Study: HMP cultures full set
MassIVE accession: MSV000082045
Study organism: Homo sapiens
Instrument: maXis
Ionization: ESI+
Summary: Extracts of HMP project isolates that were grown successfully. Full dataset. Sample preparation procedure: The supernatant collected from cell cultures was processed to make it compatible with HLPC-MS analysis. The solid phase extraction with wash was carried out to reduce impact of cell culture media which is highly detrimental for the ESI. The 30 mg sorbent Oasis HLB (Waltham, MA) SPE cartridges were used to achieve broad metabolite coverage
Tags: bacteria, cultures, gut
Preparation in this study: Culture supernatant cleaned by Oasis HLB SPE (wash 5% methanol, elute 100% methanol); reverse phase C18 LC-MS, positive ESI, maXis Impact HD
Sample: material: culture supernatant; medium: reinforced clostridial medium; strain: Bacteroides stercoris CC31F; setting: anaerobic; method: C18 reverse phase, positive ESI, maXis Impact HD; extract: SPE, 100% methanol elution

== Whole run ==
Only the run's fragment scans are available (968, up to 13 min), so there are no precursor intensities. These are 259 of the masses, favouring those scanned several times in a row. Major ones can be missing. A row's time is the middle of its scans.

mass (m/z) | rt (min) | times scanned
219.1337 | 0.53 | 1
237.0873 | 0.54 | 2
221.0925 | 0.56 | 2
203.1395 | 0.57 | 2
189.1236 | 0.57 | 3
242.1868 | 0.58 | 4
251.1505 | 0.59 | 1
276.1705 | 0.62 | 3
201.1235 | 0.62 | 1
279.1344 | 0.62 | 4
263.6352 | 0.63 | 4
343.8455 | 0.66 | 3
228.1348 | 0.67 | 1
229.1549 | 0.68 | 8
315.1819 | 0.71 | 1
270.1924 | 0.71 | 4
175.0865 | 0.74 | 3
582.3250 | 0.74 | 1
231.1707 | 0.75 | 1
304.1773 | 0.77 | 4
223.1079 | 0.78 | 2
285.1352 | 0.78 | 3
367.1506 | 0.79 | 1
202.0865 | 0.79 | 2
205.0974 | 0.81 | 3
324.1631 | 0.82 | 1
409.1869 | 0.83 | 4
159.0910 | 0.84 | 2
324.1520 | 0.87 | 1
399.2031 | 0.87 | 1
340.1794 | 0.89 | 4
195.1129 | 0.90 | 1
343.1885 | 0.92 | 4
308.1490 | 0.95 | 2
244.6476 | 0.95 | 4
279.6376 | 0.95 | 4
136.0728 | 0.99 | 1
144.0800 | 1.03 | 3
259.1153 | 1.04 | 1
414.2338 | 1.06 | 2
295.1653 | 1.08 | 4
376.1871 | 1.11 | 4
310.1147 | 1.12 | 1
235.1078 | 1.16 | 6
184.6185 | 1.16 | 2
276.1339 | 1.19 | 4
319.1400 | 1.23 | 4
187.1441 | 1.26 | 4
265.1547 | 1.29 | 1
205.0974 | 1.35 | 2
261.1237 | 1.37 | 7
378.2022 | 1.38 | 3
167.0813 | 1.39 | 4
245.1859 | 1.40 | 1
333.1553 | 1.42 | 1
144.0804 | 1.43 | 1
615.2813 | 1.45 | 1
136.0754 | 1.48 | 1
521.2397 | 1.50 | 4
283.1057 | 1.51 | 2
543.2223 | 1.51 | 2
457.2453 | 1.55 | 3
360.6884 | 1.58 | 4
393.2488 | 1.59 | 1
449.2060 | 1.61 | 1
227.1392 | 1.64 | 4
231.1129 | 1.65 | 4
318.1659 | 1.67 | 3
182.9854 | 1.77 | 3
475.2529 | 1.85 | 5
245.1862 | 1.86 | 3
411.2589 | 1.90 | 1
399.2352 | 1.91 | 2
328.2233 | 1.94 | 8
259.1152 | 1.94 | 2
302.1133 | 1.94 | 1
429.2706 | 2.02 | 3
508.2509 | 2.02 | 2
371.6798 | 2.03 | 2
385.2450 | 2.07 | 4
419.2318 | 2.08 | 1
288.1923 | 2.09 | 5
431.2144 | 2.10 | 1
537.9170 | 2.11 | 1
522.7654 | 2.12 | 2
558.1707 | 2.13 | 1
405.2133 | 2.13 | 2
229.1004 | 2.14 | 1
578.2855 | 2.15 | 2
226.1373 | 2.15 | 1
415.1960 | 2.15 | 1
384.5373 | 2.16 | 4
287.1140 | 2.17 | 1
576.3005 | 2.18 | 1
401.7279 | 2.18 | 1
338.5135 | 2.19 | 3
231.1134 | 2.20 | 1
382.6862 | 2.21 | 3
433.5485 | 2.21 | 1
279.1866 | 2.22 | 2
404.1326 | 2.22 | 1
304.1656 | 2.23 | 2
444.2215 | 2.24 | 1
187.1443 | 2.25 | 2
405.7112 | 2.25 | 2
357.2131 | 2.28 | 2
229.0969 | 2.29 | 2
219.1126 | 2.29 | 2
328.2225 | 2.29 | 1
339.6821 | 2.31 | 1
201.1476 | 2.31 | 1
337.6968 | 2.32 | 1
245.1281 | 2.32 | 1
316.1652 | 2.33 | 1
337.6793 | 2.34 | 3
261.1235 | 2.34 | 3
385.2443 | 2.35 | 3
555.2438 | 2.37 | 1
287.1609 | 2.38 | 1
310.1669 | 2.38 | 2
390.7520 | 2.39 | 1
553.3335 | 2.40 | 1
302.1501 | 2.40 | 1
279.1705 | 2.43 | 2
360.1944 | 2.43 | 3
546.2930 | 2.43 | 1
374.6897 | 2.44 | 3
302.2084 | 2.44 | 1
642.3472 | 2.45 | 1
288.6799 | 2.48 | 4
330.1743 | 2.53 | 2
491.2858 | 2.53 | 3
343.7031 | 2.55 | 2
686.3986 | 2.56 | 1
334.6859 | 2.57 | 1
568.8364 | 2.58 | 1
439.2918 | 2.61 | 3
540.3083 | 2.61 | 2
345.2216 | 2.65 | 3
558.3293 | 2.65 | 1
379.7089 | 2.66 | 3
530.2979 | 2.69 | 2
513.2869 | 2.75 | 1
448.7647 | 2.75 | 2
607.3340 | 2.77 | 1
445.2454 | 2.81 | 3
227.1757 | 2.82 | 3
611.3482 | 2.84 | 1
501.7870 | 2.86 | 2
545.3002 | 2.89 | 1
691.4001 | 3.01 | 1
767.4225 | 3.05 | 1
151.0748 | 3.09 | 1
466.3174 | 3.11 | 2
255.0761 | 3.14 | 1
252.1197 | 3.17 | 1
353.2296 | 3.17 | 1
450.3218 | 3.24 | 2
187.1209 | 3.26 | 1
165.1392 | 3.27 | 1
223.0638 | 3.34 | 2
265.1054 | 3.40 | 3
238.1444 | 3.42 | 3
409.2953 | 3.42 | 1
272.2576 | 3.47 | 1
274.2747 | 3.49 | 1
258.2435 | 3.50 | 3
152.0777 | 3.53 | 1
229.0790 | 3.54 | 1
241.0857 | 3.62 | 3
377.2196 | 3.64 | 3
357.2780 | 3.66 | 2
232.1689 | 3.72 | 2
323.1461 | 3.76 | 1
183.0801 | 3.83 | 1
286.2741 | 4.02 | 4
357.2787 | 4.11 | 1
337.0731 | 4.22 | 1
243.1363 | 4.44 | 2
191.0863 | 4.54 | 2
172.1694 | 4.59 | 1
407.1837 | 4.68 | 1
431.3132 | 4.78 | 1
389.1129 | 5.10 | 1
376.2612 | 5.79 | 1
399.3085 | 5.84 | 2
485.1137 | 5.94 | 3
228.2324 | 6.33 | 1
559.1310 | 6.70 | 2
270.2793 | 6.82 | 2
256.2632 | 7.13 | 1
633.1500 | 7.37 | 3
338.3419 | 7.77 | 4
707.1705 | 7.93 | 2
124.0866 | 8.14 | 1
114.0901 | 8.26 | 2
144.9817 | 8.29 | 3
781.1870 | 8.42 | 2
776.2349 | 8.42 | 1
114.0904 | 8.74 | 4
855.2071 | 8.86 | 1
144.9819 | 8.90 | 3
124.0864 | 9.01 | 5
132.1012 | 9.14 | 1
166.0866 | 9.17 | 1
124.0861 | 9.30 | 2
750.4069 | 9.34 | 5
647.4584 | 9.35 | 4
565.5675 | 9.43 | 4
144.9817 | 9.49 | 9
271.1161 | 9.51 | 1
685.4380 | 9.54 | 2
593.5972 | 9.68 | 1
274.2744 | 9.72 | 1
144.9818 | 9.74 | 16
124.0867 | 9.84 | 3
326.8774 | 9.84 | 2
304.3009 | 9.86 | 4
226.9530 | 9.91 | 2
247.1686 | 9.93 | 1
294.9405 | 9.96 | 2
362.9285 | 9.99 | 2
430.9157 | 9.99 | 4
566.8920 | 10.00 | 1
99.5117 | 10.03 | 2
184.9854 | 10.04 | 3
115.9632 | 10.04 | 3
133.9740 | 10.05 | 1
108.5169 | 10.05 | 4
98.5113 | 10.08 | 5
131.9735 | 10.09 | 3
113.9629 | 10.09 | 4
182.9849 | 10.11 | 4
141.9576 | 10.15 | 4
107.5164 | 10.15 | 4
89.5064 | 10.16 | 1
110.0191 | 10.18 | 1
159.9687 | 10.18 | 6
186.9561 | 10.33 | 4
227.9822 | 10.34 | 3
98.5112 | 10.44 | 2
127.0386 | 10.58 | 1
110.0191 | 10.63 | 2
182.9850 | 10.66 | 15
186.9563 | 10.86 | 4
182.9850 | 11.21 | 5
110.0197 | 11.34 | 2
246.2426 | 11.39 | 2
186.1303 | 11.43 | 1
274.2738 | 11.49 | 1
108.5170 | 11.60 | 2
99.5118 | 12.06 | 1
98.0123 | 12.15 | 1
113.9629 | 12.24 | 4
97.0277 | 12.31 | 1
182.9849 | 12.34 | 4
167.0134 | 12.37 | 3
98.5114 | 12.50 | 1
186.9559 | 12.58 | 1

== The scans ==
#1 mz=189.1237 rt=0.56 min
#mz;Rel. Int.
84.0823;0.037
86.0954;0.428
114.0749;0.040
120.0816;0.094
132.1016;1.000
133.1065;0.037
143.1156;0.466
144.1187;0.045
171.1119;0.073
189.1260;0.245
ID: Neutral formula C8H16N2O3 ([M+H]+); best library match Gly-Leu, SMILES CC(C)CC(NC(=O)CN)C(=O)O. Stereochemistry is not determined.
Fragment ions:
171.1119 C8H15N2O2+ (H2O lost)
132.1016 C6H14NO2+ (C2H3NO lost)
86.0954 C5H12N+

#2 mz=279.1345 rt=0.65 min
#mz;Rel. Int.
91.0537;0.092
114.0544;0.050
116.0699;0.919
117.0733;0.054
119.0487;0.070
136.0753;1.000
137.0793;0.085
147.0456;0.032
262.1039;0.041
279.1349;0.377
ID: Neutral formula C14H18N2O4 ([M+H]+); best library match tyrosyl-proline, SMILES NC(Cc1ccc(O)cc1)C(=O)N1CCCC1C(=O)O.
Fragment ions:
279.1349 C14H19N2O4+ precursor
136.0753 C8H10NO+ tyrosine immonium
119.0487 C8H7O+
116.0699 C5H10NO2+ from *N1CCCC1C(=O)O
114.0544 C5H8NO2+ from *N1CCCC1C(=O)O
91.0537 C7H7+ benzyl/tropylium

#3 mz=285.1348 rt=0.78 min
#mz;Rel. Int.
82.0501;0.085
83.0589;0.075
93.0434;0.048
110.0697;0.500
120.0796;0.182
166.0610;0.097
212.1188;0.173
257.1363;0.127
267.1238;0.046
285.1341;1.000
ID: [M+H]+ of C15H16N4O2; a weak lead is CYCLO(-HIS-PHE), O=C1NC(Cc2cnc[nH]2)C(=O)NC1Cc1ccccc1 or something close to it.
Fragment ions:
285.1341 C15H17N4O2+ precursor
267.1238 C15H15N4O+ (H2O lost)
166.0610 C7H8N3O2+
120.0796 C8H10N+
110.0697 C5H8N3+
93.0434 C5H5N2+
83.0589 C4H7N2+

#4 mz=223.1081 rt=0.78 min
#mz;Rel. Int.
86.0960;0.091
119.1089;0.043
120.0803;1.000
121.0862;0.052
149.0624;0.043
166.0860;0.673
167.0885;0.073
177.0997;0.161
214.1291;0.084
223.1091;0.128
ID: Likely Glycyl-phenylalanine, NCC(=O)NC(Cc1ccccc1)C(=O)O or a close isomer (C11H14N2O3, [M+H]+). A better scan would help confirm this.
Fragment ions:
223.1091 C11H15N2O3+ precursor
166.0860 C9H12NO2+ (C2H3NO lost)
120.0803 C8H10N+
86.0960 C5H12N+

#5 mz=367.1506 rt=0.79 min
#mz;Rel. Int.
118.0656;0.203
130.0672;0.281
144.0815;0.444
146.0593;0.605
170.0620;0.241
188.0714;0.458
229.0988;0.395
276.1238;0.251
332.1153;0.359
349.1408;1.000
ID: Likely 1-beta-D-Glucopyranosyl-L-tryptophan, NC(Cc1cn(C2OC(CO)C(O)C(O)C2O)c2ccccc12)C(=O)O or a close isomer (C17H22N2O7, [M+H]+).
Possible structures for C17H22N2O7 [M+H]+ (probability):
1-beta-D-Glucopyranosyl-L-tryptophan, NC(Cc1cn(C2OC(CO)C(O)C(O)C2O)c2ccccc12)C(=O)O 0.19
Tryptophan 2-C-mannoside, NC(Cc1c(C2OC(CO)C(O)C(O)C2O)[nH]c2ccccc12)C(=O)O 0.11
none of these 0.70
Fragment ions:
349.1408 C17H21N2O6+ (H2O lost)
276.1238 C15H18NO4+ (C2H5NO3 lost)
188.0714 C11H10NO2+
146.0593 C9H8NO+
144.0815 C10H10N+
118.0656 C8H8N+

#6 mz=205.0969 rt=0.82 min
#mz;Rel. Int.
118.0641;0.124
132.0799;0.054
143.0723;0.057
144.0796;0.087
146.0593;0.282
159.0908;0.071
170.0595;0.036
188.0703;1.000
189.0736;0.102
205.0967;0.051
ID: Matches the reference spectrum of Tryptophan. Formula C11H12N2O2, ion [M+H]+, structure NC(Cc1c[nH]c2ccccc12)C(=O)O. Ambiguous: O=C(O)CNCc1c[nH]c2ccccc12 fits too.
Fragment ions:
205.0967 C11H13N2O2+ precursor
188.0703 C11H10NO2+ (NH3 lost)
170.0595 C11H8NO+ (H2O + NH3 lost)
159.0908 C10H11N2+ (CH2O2 lost)
146.0593 C9H8NO+ (C2H5NO lost)
144.0796 C10H10N+ (CH3NO2 lost)
132.0799 C9H10N+ (C2H3NO2 lost)
118.0641 C8H8N+ (C3H5NO2 lost)

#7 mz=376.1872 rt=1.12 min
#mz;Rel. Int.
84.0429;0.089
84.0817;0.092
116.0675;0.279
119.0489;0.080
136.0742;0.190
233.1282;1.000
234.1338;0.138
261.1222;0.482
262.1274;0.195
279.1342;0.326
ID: [M+H]+ of C19H25N3O5; a weak lead is Pro-Tyr-Pro, O=C(NC(Cc1ccc(O)cc1)C(=O)N1CCCC1C(=O)O)C1CCCN1 or something close to it.
Fragment ions:
279.1342 C14H19N2O4+ (C5H7NO lost)
261.1222 C14H17N2O3+
233.1282 C13H17N2O2+
136.0742 C8H10NO+
119.0489 C8H7O+
84.0817 C5H10N+

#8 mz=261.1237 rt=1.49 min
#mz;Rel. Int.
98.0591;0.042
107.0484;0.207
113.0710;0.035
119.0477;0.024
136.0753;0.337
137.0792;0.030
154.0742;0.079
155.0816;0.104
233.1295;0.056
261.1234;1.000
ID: cyclo(tyrosyl-prolyl), C14H16N2O3, [M+H]+, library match (level 2). SMILES O=C1C(Cc2ccc(O)cc2)N=C(O)C2CCCN12.
Fragment ions:
261.1234 C14H17N2O3+ precursor
233.1295 C13H17N2O2+ (CO lost)
155.0816 C7H11N2O2+ from *C1N=C(O)C2CCCN2C1=O
154.0742 C7H10N2O2+•
136.0753 C8H10NO+ tyrosine immonium
119.0477 C8H7O+
113.0710 C5H9N2O+
107.0484 C7H7O+ hydroxybenzyl
98.0591 C5H8NO+

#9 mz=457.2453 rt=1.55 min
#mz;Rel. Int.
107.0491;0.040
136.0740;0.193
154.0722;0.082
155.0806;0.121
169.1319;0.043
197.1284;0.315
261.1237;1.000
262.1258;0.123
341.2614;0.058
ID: [M+H]+ of C24H32N4O5; a weak lead is Mabetailiamide, CC(C)C1NC(=O)C2CCCN2C(=O)C(Cc2ccc(O)cc2)NC(=O)C2CCCN2C1=O or something close to it.
Fragment ions:
261.1237 C14H17N2O3+
197.1284 C10H17N2O2+
169.1319 C9H17N2O+
155.0806 C7H11N2O2+
136.0740 C6H8N4+•
107.0491 C7H7O+

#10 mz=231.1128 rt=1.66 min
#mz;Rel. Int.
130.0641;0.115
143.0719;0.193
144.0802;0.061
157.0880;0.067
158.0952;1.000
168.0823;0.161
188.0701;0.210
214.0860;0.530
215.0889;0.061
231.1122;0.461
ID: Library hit: Tetrahydroharman-3-carboxylic acid; C13H14N2O2; [M+H]+; c12c([nH]c3ccccc13)C(C)NC(C(=O)O)C2. A positional isomer or stereoisomer could give the same spectrum.
Fragment ions:
231.1122 C13H15N2O2+ precursor
214.0860 C13H12NO2+ (NH3 lost)
188.0701 C11H10NO2+ (C2H5N lost)
158.0952 C11H12N+ (C2H3NO2 lost)
144.0802 C10H10N+ (C3H5NO2 lost)
143.0719 C10H9N+•
130.0641 C9H8N+ indolylmethyl (quinolinium)

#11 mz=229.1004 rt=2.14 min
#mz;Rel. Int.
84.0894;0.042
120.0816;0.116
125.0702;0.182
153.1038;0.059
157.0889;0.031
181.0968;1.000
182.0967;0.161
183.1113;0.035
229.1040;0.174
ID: [M+H]+ of C10H16N2O2S; a weak lead is cyclo(methionylpropyl), CSCCC1NC(=O)C2CCCN2C1=O or something close to it.
Fragment ions:
181.0968 C9H13N2O2+ (CH4S lost)
125.0702 C6H9N2O+
120.0816 C8H10N+

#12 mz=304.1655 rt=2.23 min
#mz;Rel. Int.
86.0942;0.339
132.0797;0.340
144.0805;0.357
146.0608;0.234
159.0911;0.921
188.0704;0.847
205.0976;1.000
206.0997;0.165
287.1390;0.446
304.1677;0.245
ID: [M+H]+ of C16H21N3O3; a weak lead is tryptophylvaline, CC(C)C(NC(=O)C(N)Cc1c[nH]c2ccccc12)C(=O)O or something close to it.
Fragment ions:
304.1677 C16H22N3O3+ precursor
287.1390 C16H19N2O3+ (NH3 lost)
205.0976 C11H13N2O2+ (C5H9NO lost)
188.0704 C11H10NO2+
159.0911 C10H11N2+
146.0608 C9H8NO+
144.0805 C10H10N+
132.0797 C9H10N+

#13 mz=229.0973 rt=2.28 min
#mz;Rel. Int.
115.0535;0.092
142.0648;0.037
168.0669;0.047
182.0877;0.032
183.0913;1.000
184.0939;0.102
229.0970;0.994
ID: [M+H]+ of C13H12N2O2, probably CC1=NC(C(=O)O)Cc2c1[nH]c1ccccc21.
Possible structures for C13H12N2O2 [M+H]+ (probability):
CC1=NC(C(=O)O)Cc2c1[nH]c1ccccc21 0.72
none of these 0.28
Fragment ions:
229.0970 C13H13N2O2+ precursor
183.0913 C12H11N2+ (CH2O2 lost)
115.0535 C9H7+

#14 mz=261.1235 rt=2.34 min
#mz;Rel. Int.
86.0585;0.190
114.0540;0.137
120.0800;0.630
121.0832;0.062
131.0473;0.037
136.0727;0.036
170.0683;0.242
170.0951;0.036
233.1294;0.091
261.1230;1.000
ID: Tentative: cyclo(Phe-4-Hyp) (C14H16N2O3, [M+H]+), O=C1NC(Cc2ccccc2)C(=O)N2CC(O)CC12, or a close isomer.
Fragment ions:
261.1230 C14H17N2O3+ precursor
233.1294 C13H17N2O2+ (CO lost)
170.0683 C7H10N2O3+•
120.0800 C8H10N+
114.0540 C5H8NO2+

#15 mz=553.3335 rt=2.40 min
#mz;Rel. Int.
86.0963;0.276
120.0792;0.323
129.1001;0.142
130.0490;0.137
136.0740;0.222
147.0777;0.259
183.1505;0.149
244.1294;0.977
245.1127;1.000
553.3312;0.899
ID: [M+H]+ of C26H44N6O7; a weak lead is CC(C)CC(N)C(=O)N1CCCC1C(=O)NC(C(=O)N1CCCC1C(=O)NC(CCC(N)=O)C(=O)O)C(C)C or something close to it.
Fragment ions:
553.3312 C26H45N6O7+ precursor
244.1294 C10H18N3O4+
147.0777 C8H9N3+•
136.0740 C6H8N4+•
130.0490 C5H8NO3+
120.0792 C8H10N+
86.0963 C5H12N+

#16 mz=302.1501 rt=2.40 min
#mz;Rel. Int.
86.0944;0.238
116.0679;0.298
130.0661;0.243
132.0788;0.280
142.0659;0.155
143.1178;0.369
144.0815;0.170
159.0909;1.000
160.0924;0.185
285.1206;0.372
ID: Likely trp-pro, NC(Cc1c[nH]c2ccccc12)C(=O)N1CCCC1C(=O)O or a close isomer (C16H19N3O3, [M+H]+).
Fragment ions:
285.1206 C16H17N2O3+ (NH3 lost)
159.0909 C10H11N2+
144.0815 C10H10N+
143.1178 C7H15N2O+
142.0659 C10H8N+

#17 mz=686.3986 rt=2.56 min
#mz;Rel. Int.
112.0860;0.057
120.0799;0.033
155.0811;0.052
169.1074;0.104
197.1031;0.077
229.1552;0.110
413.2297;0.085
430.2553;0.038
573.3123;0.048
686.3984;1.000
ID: [M+H]+ of C33H51N9O7; a weak lead is CCC(C)C(NC(=O)C1CCCN1C(=O)C(Cc1ccccc1)NC(=O)C1CCCN1C(=O)CNC(=O)C(N)CCCNC(=N)N)C(=O)O or something close to it.
Possible structures for C33H51N9O7 [M+H]+ (probability):
CCC(C)C(NC(=O)C1CCCN1C(=O)C(Cc1ccccc1)NC(=O)C1CCCN1C(=O)CNC(=O)C(N)CCCNC(=N)N)C(=O)O 0.36
none of these 0.64
Fragment ions:
686.3984 C33H52N9O7+ precursor
229.1552 C11H21N2O3+
197.1031 C8H13N4O2+
169.1074 C7H13N4O+
155.0811 C7H11N2O2+
120.0799 C8H10N+
112.0860 C5H10N3+

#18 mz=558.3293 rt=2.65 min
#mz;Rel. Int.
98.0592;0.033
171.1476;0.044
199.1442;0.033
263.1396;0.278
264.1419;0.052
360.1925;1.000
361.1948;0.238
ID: Likely CC(C)C(N)C(=O)NC(C(=O)N1CCCC1C(=O)N1CCCC1C(=O)NC(Cc1ccccc1)C(=O)O)C(C)C or a close isomer (C29H43N5O6, [M+H]+).
Fragment ions:
360.1925 C19H26N3O4+
263.1396 C14H19N2O3+

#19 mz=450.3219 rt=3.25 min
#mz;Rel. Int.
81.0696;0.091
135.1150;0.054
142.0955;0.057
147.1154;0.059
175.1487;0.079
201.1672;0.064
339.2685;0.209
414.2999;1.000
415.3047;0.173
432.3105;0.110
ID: [M+H]+ of C26H43NO5: Glycoursodeoxycholic acid, CC(CCC(=O)NCC(=O)O)C1CCC2C3C(O)CC4CC(O)CCC4(C)C3CCC12C, or an isomer much like it.
Possible structures for C26H43NO5 [M+H]+ (probability):
Glycoursodeoxycholic acid, CC(CCC(=O)NCC(=O)O)C1CCC2C3C(O)CC4CC(O)CCC4(C)C3CCC12C 0.27
glycodeoxycholic acid, CC(CCC(=O)NCC(=O)O)C1CCC2C3CCC4CC(O)CCC4(C)C3CC(O)C12C 0.13
Glycohyodeoxycholic acid, CC(CCC(=O)NCC(=O)O)C1CCC2C3CC(O)C4CC(O)CCC4(C)C3CCC12C 0.10
none of these 0.50
Fragment ions:
432.3105 C26H42NO4+ (H2O lost)
414.2999 C26H40NO3+ (2 H2O lost)
339.2685 C24H35O+
175.1487 C13H19+
147.1154 C11H15+
81.0696 C6H9+

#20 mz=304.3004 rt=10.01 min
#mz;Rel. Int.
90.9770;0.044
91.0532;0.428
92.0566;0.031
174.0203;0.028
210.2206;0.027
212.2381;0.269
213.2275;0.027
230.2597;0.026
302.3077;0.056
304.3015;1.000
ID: [M]+ of C21H38N: Benzododecinium, CCCCCCCCCCCC[N+](C)(C)Cc1ccccc1, or an isomer much like it. A better scan would help confirm this.
Fragment ions:
304.3015 C21H38N+ precursor
212.2381 C14H30N+ (C7H8 lost)
210.2206 C14H28N+ (C7H10 lost)
91.0532 C7H7+

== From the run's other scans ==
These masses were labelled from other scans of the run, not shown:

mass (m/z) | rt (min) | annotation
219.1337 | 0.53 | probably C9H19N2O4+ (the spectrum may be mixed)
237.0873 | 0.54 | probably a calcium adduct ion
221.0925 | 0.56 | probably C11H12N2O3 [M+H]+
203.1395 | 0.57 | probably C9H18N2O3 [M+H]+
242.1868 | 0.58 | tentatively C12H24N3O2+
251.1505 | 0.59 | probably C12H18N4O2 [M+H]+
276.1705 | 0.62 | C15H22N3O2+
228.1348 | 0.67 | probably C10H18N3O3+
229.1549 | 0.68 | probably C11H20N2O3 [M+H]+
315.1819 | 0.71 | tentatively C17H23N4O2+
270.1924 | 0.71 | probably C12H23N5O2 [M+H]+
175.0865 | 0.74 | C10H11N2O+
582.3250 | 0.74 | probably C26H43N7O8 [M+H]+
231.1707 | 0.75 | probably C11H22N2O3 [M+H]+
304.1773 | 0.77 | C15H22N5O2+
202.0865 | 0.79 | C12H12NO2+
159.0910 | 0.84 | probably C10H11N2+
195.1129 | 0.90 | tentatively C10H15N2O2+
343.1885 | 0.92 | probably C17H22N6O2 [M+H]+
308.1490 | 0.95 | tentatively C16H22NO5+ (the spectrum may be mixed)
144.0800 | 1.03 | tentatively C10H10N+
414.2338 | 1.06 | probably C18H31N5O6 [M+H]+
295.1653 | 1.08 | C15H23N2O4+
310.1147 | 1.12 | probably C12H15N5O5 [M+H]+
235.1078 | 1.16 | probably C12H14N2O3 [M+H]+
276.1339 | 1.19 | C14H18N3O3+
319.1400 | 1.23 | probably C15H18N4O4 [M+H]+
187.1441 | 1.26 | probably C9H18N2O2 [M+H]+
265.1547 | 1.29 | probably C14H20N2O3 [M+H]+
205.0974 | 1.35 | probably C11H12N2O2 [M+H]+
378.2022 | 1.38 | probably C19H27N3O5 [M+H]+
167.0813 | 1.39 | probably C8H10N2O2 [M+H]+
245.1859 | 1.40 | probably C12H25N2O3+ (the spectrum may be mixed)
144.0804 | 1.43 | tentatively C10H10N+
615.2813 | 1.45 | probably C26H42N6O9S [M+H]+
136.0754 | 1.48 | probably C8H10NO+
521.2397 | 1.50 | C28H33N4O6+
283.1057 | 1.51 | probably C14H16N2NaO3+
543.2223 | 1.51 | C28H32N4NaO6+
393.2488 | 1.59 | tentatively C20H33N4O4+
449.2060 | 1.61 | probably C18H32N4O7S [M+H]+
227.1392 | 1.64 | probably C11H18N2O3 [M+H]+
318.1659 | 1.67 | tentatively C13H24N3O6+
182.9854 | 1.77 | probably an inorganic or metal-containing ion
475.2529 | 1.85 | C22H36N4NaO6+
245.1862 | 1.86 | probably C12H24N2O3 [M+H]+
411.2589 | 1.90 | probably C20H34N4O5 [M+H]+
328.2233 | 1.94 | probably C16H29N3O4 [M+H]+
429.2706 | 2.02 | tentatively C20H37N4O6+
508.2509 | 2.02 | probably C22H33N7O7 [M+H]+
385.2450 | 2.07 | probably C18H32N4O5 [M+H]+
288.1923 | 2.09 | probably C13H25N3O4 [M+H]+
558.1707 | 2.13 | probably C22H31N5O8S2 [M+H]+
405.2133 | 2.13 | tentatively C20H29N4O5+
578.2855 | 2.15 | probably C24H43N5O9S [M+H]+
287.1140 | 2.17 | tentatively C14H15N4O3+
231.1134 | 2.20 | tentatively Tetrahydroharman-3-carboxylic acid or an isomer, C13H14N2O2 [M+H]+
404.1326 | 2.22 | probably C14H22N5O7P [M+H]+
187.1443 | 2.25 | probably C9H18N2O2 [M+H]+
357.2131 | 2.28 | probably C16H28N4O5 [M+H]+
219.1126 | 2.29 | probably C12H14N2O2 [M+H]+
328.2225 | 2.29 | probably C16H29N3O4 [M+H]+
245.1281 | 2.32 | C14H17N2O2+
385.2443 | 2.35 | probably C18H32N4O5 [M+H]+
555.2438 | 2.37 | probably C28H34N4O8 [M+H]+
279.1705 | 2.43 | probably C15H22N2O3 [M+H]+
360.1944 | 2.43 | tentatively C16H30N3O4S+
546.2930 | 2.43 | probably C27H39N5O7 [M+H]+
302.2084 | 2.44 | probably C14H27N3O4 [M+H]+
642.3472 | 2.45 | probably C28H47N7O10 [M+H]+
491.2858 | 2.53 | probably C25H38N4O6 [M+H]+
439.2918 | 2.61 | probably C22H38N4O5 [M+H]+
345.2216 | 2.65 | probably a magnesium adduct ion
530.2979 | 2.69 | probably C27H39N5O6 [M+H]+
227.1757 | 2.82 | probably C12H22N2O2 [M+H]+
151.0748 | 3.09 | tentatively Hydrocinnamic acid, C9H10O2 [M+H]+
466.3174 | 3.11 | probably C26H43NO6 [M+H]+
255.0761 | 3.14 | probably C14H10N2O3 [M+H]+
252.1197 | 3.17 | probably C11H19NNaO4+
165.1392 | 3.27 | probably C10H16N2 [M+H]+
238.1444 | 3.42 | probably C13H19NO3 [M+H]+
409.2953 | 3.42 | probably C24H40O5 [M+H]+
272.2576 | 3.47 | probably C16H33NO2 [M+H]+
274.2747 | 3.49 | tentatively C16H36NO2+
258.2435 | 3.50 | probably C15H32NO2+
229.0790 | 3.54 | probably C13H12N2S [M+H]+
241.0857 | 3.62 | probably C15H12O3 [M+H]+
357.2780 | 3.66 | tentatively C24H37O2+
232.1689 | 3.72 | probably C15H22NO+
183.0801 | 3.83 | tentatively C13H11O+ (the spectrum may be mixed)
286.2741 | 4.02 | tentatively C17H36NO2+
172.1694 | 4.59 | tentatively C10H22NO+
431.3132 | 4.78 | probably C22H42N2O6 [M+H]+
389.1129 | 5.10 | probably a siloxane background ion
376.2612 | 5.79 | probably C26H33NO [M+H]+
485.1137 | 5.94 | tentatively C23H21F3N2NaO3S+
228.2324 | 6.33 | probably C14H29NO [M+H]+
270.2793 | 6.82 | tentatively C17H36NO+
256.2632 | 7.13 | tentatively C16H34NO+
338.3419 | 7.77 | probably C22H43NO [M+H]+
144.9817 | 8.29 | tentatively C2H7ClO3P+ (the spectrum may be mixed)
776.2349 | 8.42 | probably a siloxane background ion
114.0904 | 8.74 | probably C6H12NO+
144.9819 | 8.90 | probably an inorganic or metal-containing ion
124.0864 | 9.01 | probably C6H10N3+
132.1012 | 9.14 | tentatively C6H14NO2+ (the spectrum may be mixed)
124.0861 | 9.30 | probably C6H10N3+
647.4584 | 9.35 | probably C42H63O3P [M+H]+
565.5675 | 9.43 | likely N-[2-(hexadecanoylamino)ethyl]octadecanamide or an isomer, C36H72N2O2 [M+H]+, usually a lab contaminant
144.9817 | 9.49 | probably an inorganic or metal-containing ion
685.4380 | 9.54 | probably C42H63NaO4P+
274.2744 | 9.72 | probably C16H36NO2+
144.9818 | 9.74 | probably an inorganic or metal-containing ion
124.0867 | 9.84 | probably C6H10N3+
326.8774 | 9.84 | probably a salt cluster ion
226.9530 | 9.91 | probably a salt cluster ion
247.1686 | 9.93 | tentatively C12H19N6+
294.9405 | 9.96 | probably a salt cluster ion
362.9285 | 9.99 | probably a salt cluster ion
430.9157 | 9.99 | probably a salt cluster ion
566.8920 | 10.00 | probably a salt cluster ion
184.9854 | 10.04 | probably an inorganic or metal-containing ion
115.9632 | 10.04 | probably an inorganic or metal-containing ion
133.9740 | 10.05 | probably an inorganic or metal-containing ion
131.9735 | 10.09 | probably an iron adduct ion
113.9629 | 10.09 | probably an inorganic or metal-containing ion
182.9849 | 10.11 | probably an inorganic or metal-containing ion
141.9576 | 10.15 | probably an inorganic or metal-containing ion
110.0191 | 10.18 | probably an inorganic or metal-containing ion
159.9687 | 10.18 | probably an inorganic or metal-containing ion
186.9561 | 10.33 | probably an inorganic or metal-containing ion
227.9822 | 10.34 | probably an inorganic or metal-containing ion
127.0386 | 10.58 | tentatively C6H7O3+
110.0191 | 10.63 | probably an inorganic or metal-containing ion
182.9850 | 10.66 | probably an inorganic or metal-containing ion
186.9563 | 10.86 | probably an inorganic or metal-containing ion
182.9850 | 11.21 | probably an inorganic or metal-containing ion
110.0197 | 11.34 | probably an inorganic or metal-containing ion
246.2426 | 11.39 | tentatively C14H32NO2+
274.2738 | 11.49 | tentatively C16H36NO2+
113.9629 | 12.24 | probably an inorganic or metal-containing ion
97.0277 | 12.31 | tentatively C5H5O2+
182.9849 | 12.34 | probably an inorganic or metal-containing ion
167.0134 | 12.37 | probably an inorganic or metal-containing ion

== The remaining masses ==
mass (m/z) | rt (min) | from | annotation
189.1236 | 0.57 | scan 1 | putatively Gly-Leu or an isomer, C8H16N2O3 [M+H]+
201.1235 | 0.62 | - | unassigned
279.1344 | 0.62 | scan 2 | putatively tyrosyl-proline, C14H18N2O4 [M+H]+
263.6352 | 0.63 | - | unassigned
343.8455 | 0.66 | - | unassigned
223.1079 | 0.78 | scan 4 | likely Glycyl-phenylalanine or an isomer, C11H14N2O3 [M+H]+
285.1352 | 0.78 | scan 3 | tentatively CYCLO(-HIS-PHE) or an isomer, C15H16N4O2 [M+H]+
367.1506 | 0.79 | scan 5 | likely 1-beta-D-Glucopyranosyl-L-tryptophan or an isomer, C17H22N2O7 [M+H]+
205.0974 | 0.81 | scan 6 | putatively Tryptophan or an isomer, C11H12N2O2 [M+H]+
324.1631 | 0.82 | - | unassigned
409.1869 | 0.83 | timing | probably [2M+H]+ of the molecule that gives 205.0974 (putatively Tryptophan or an isomer)
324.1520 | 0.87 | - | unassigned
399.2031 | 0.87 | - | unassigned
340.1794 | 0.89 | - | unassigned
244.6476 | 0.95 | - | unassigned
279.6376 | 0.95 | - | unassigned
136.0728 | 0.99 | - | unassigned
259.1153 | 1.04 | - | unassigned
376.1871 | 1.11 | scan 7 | tentatively Pro-Tyr-Pro or an isomer, C19H25N3O5 [M+H]+
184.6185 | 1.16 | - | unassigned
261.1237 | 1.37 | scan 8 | putatively cyclo(tyrosyl-prolyl), C14H16N2O3 [M+H]+
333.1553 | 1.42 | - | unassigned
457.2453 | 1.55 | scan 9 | tentatively Mabetailiamide or an isomer, C24H32N4O5 [M+H]+
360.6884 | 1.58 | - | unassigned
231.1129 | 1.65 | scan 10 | putatively Tetrahydroharman-3-carboxylic acid, C13H14N2O2 [M+H]+
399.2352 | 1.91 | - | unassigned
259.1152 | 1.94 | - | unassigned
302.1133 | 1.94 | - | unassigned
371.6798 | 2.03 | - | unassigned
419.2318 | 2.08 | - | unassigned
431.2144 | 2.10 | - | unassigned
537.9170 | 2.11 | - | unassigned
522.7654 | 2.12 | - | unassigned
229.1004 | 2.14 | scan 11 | tentatively cyclo(methionylpropyl) or an isomer, C10H16N2O2S [M+H]+
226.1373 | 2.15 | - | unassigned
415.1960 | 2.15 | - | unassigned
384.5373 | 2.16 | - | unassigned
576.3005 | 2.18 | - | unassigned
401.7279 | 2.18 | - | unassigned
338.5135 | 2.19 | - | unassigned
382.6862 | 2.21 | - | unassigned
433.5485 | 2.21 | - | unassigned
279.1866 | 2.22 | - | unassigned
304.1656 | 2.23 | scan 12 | tentatively tryptophylvaline or an isomer, C16H21N3O3 [M+H]+
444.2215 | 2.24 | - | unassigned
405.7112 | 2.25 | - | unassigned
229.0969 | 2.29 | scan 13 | likely CC1=NC(C(=O)O)Cc2c1[nH]c1ccccc21, C13H12N2O2 [M+H]+
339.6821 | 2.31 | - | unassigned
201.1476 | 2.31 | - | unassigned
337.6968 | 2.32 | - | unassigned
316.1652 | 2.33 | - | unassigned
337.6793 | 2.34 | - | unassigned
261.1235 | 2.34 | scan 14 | tentatively cyclo(Phe-4-Hyp) or an isomer, C14H16N2O3 [M+H]+
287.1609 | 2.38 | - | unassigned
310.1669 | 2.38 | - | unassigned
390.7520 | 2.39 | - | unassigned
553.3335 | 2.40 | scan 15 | tentatively CC(C)CC(N)C(=O)N1CCCC1C(=O)NC(C(=O)N1CCCC1C(=O)NC(CCC(N)=O)C(=O)O)C(C)C or an isomer, C26H44N6O7 [M+H]+
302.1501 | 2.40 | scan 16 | likely trp-pro or an isomer, C16H19N3O3 [M+H]+
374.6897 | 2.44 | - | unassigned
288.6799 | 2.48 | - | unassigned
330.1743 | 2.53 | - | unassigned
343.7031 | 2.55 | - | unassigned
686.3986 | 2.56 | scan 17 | tentatively CCC(C)C(NC(=O)C1CCCN1C(=O)C(Cc1ccccc1)NC(=O)C1CCCN1C(=O)CNC(=O)C(N)CCCNC(=N)N)C(=O)O or an isomer, C33H51N9O7 [M+H]+
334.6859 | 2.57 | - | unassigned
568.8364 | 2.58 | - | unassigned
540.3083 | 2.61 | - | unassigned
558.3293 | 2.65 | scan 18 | likely CC(C)C(N)C(=O)NC(C(=O)N1CCCC1C(=O)N1CCCC1C(=O)NC(Cc1ccccc1)C(=O)O)C(C)C or an isomer, C29H43N5O6 [M+H]+
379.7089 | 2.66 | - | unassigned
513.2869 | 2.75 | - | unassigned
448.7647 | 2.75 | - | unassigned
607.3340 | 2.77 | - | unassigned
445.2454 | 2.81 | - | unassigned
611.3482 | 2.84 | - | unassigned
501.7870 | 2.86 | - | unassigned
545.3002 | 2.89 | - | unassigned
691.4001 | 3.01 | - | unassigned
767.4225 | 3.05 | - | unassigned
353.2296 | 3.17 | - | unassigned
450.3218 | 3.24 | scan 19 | Glycoursodeoxycholic acid or an isomer, C26H43NO5 [M+H]+
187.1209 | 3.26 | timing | probably [M+Na]+ of the molecule that gives 165.1392 (C10H16N2)
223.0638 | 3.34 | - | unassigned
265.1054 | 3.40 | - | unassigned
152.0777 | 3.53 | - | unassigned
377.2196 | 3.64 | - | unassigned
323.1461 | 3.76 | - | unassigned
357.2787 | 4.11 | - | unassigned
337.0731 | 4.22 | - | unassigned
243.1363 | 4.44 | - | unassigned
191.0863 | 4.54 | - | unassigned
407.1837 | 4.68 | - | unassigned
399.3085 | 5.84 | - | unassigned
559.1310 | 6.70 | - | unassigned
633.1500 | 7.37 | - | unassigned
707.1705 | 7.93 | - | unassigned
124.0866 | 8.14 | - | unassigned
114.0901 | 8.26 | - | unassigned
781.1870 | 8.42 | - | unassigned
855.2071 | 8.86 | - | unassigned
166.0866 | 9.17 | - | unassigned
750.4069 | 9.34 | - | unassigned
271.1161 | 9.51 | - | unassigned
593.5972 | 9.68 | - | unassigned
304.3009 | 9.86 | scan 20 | likely Benzododecinium or an isomer, C21H38N [M]+, usually a lab contaminant
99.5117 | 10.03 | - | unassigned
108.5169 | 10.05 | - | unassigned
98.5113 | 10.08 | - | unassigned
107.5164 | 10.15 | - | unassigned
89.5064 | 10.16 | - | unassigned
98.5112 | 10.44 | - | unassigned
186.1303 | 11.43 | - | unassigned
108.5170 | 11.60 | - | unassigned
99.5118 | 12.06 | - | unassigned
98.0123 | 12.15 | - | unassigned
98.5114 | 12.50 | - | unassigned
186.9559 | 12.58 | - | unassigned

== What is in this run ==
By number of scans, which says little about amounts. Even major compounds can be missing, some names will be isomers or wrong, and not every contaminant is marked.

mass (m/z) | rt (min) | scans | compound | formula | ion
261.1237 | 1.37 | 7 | putatively cyclo(tyrosyl-prolyl) | C14H16N2O3 | [M+H]+
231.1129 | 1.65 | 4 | putatively Tetrahydroharman-3-carboxylic acid | C13H14N2O2 | [M+H]+
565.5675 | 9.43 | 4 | likely N-[2-(hexadecanoylamino)ethyl]octadecanamide or an isomer, usually a lab contaminant | C36H72N2O2 | [M+H]+
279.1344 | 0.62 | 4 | putatively tyrosyl-proline | C14H18N2O4 | [M+H]+
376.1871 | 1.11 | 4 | tentatively Pro-Tyr-Pro or an isomer | C19H25N3O5 | [M+H]+
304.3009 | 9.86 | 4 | likely Benzododecinium or an isomer, usually a lab contaminant | C21H38N | [M]+
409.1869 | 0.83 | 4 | putatively Tryptophan or an isomer | C11H12N2O2 | probably [2M+H]+
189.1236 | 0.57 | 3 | putatively Gly-Leu or an isomer | C8H16N2O3 | [M+H]+
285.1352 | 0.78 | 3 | tentatively CYCLO(-HIS-PHE) or an isomer | C15H16N4O2 | [M+H]+
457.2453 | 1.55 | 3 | tentatively Mabetailiamide or an isomer | C24H32N4O5 | [M+H]+
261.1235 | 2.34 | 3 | tentatively cyclo(Phe-4-Hyp) or an isomer | C14H16N2O3 | [M+H]+
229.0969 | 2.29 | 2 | likely CC1=NC(C(=O)O)Cc2c1[nH]c1ccccc21 | C13H12N2O2 | [M+H]+
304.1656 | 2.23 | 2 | tentatively tryptophylvaline or an isomer | C16H21N3O3 | [M+H]+
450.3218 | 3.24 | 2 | Glycoursodeoxycholic acid or an isomer | C26H43NO5 | [M+H]+
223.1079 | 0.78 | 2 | likely Glycyl-phenylalanine or an isomer | C11H14N2O3 | [M+H]+
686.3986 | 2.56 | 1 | tentatively CCC(C)C(NC(=O)C1CCCN1C(=O)C(Cc1ccccc1)NC(=O)C1CCCN1C(=O)CNC(=O)C(N)CCCNC(=N)N)C(=O)O or an isomer | C33H51N9O7 | [M+H]+
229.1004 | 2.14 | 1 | tentatively cyclo(methionylpropyl) or an isomer | C10H16N2O2S | [M+H]+
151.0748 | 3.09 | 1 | tentatively Hydrocinnamic acid | C9H10O2 | [M+H]+
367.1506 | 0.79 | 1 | likely 1-beta-D-Glucopyranosyl-L-tryptophan or an isomer | C17H22N2O7 | [M+H]+
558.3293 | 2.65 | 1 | likely CC(C)C(N)C(=O)NC(C(=O)N1CCCC1C(=O)N1CCCC1C(=O)NC(Cc1ccccc1)C(=O)O)C(C)C or an isomer | C29H43N5O6 | [M+H]+
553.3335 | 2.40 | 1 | tentatively CC(C)CC(N)C(=O)N1CCCC1C(=O)NC(C(=O)N1CCCC1C(=O)NC(CCC(N)=O)C(=O)O)C(C)C or an isomer | C26H44N6O7 | [M+H]+
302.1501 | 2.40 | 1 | likely trp-pro or an isomer | C16H19N3O3 | [M+H]+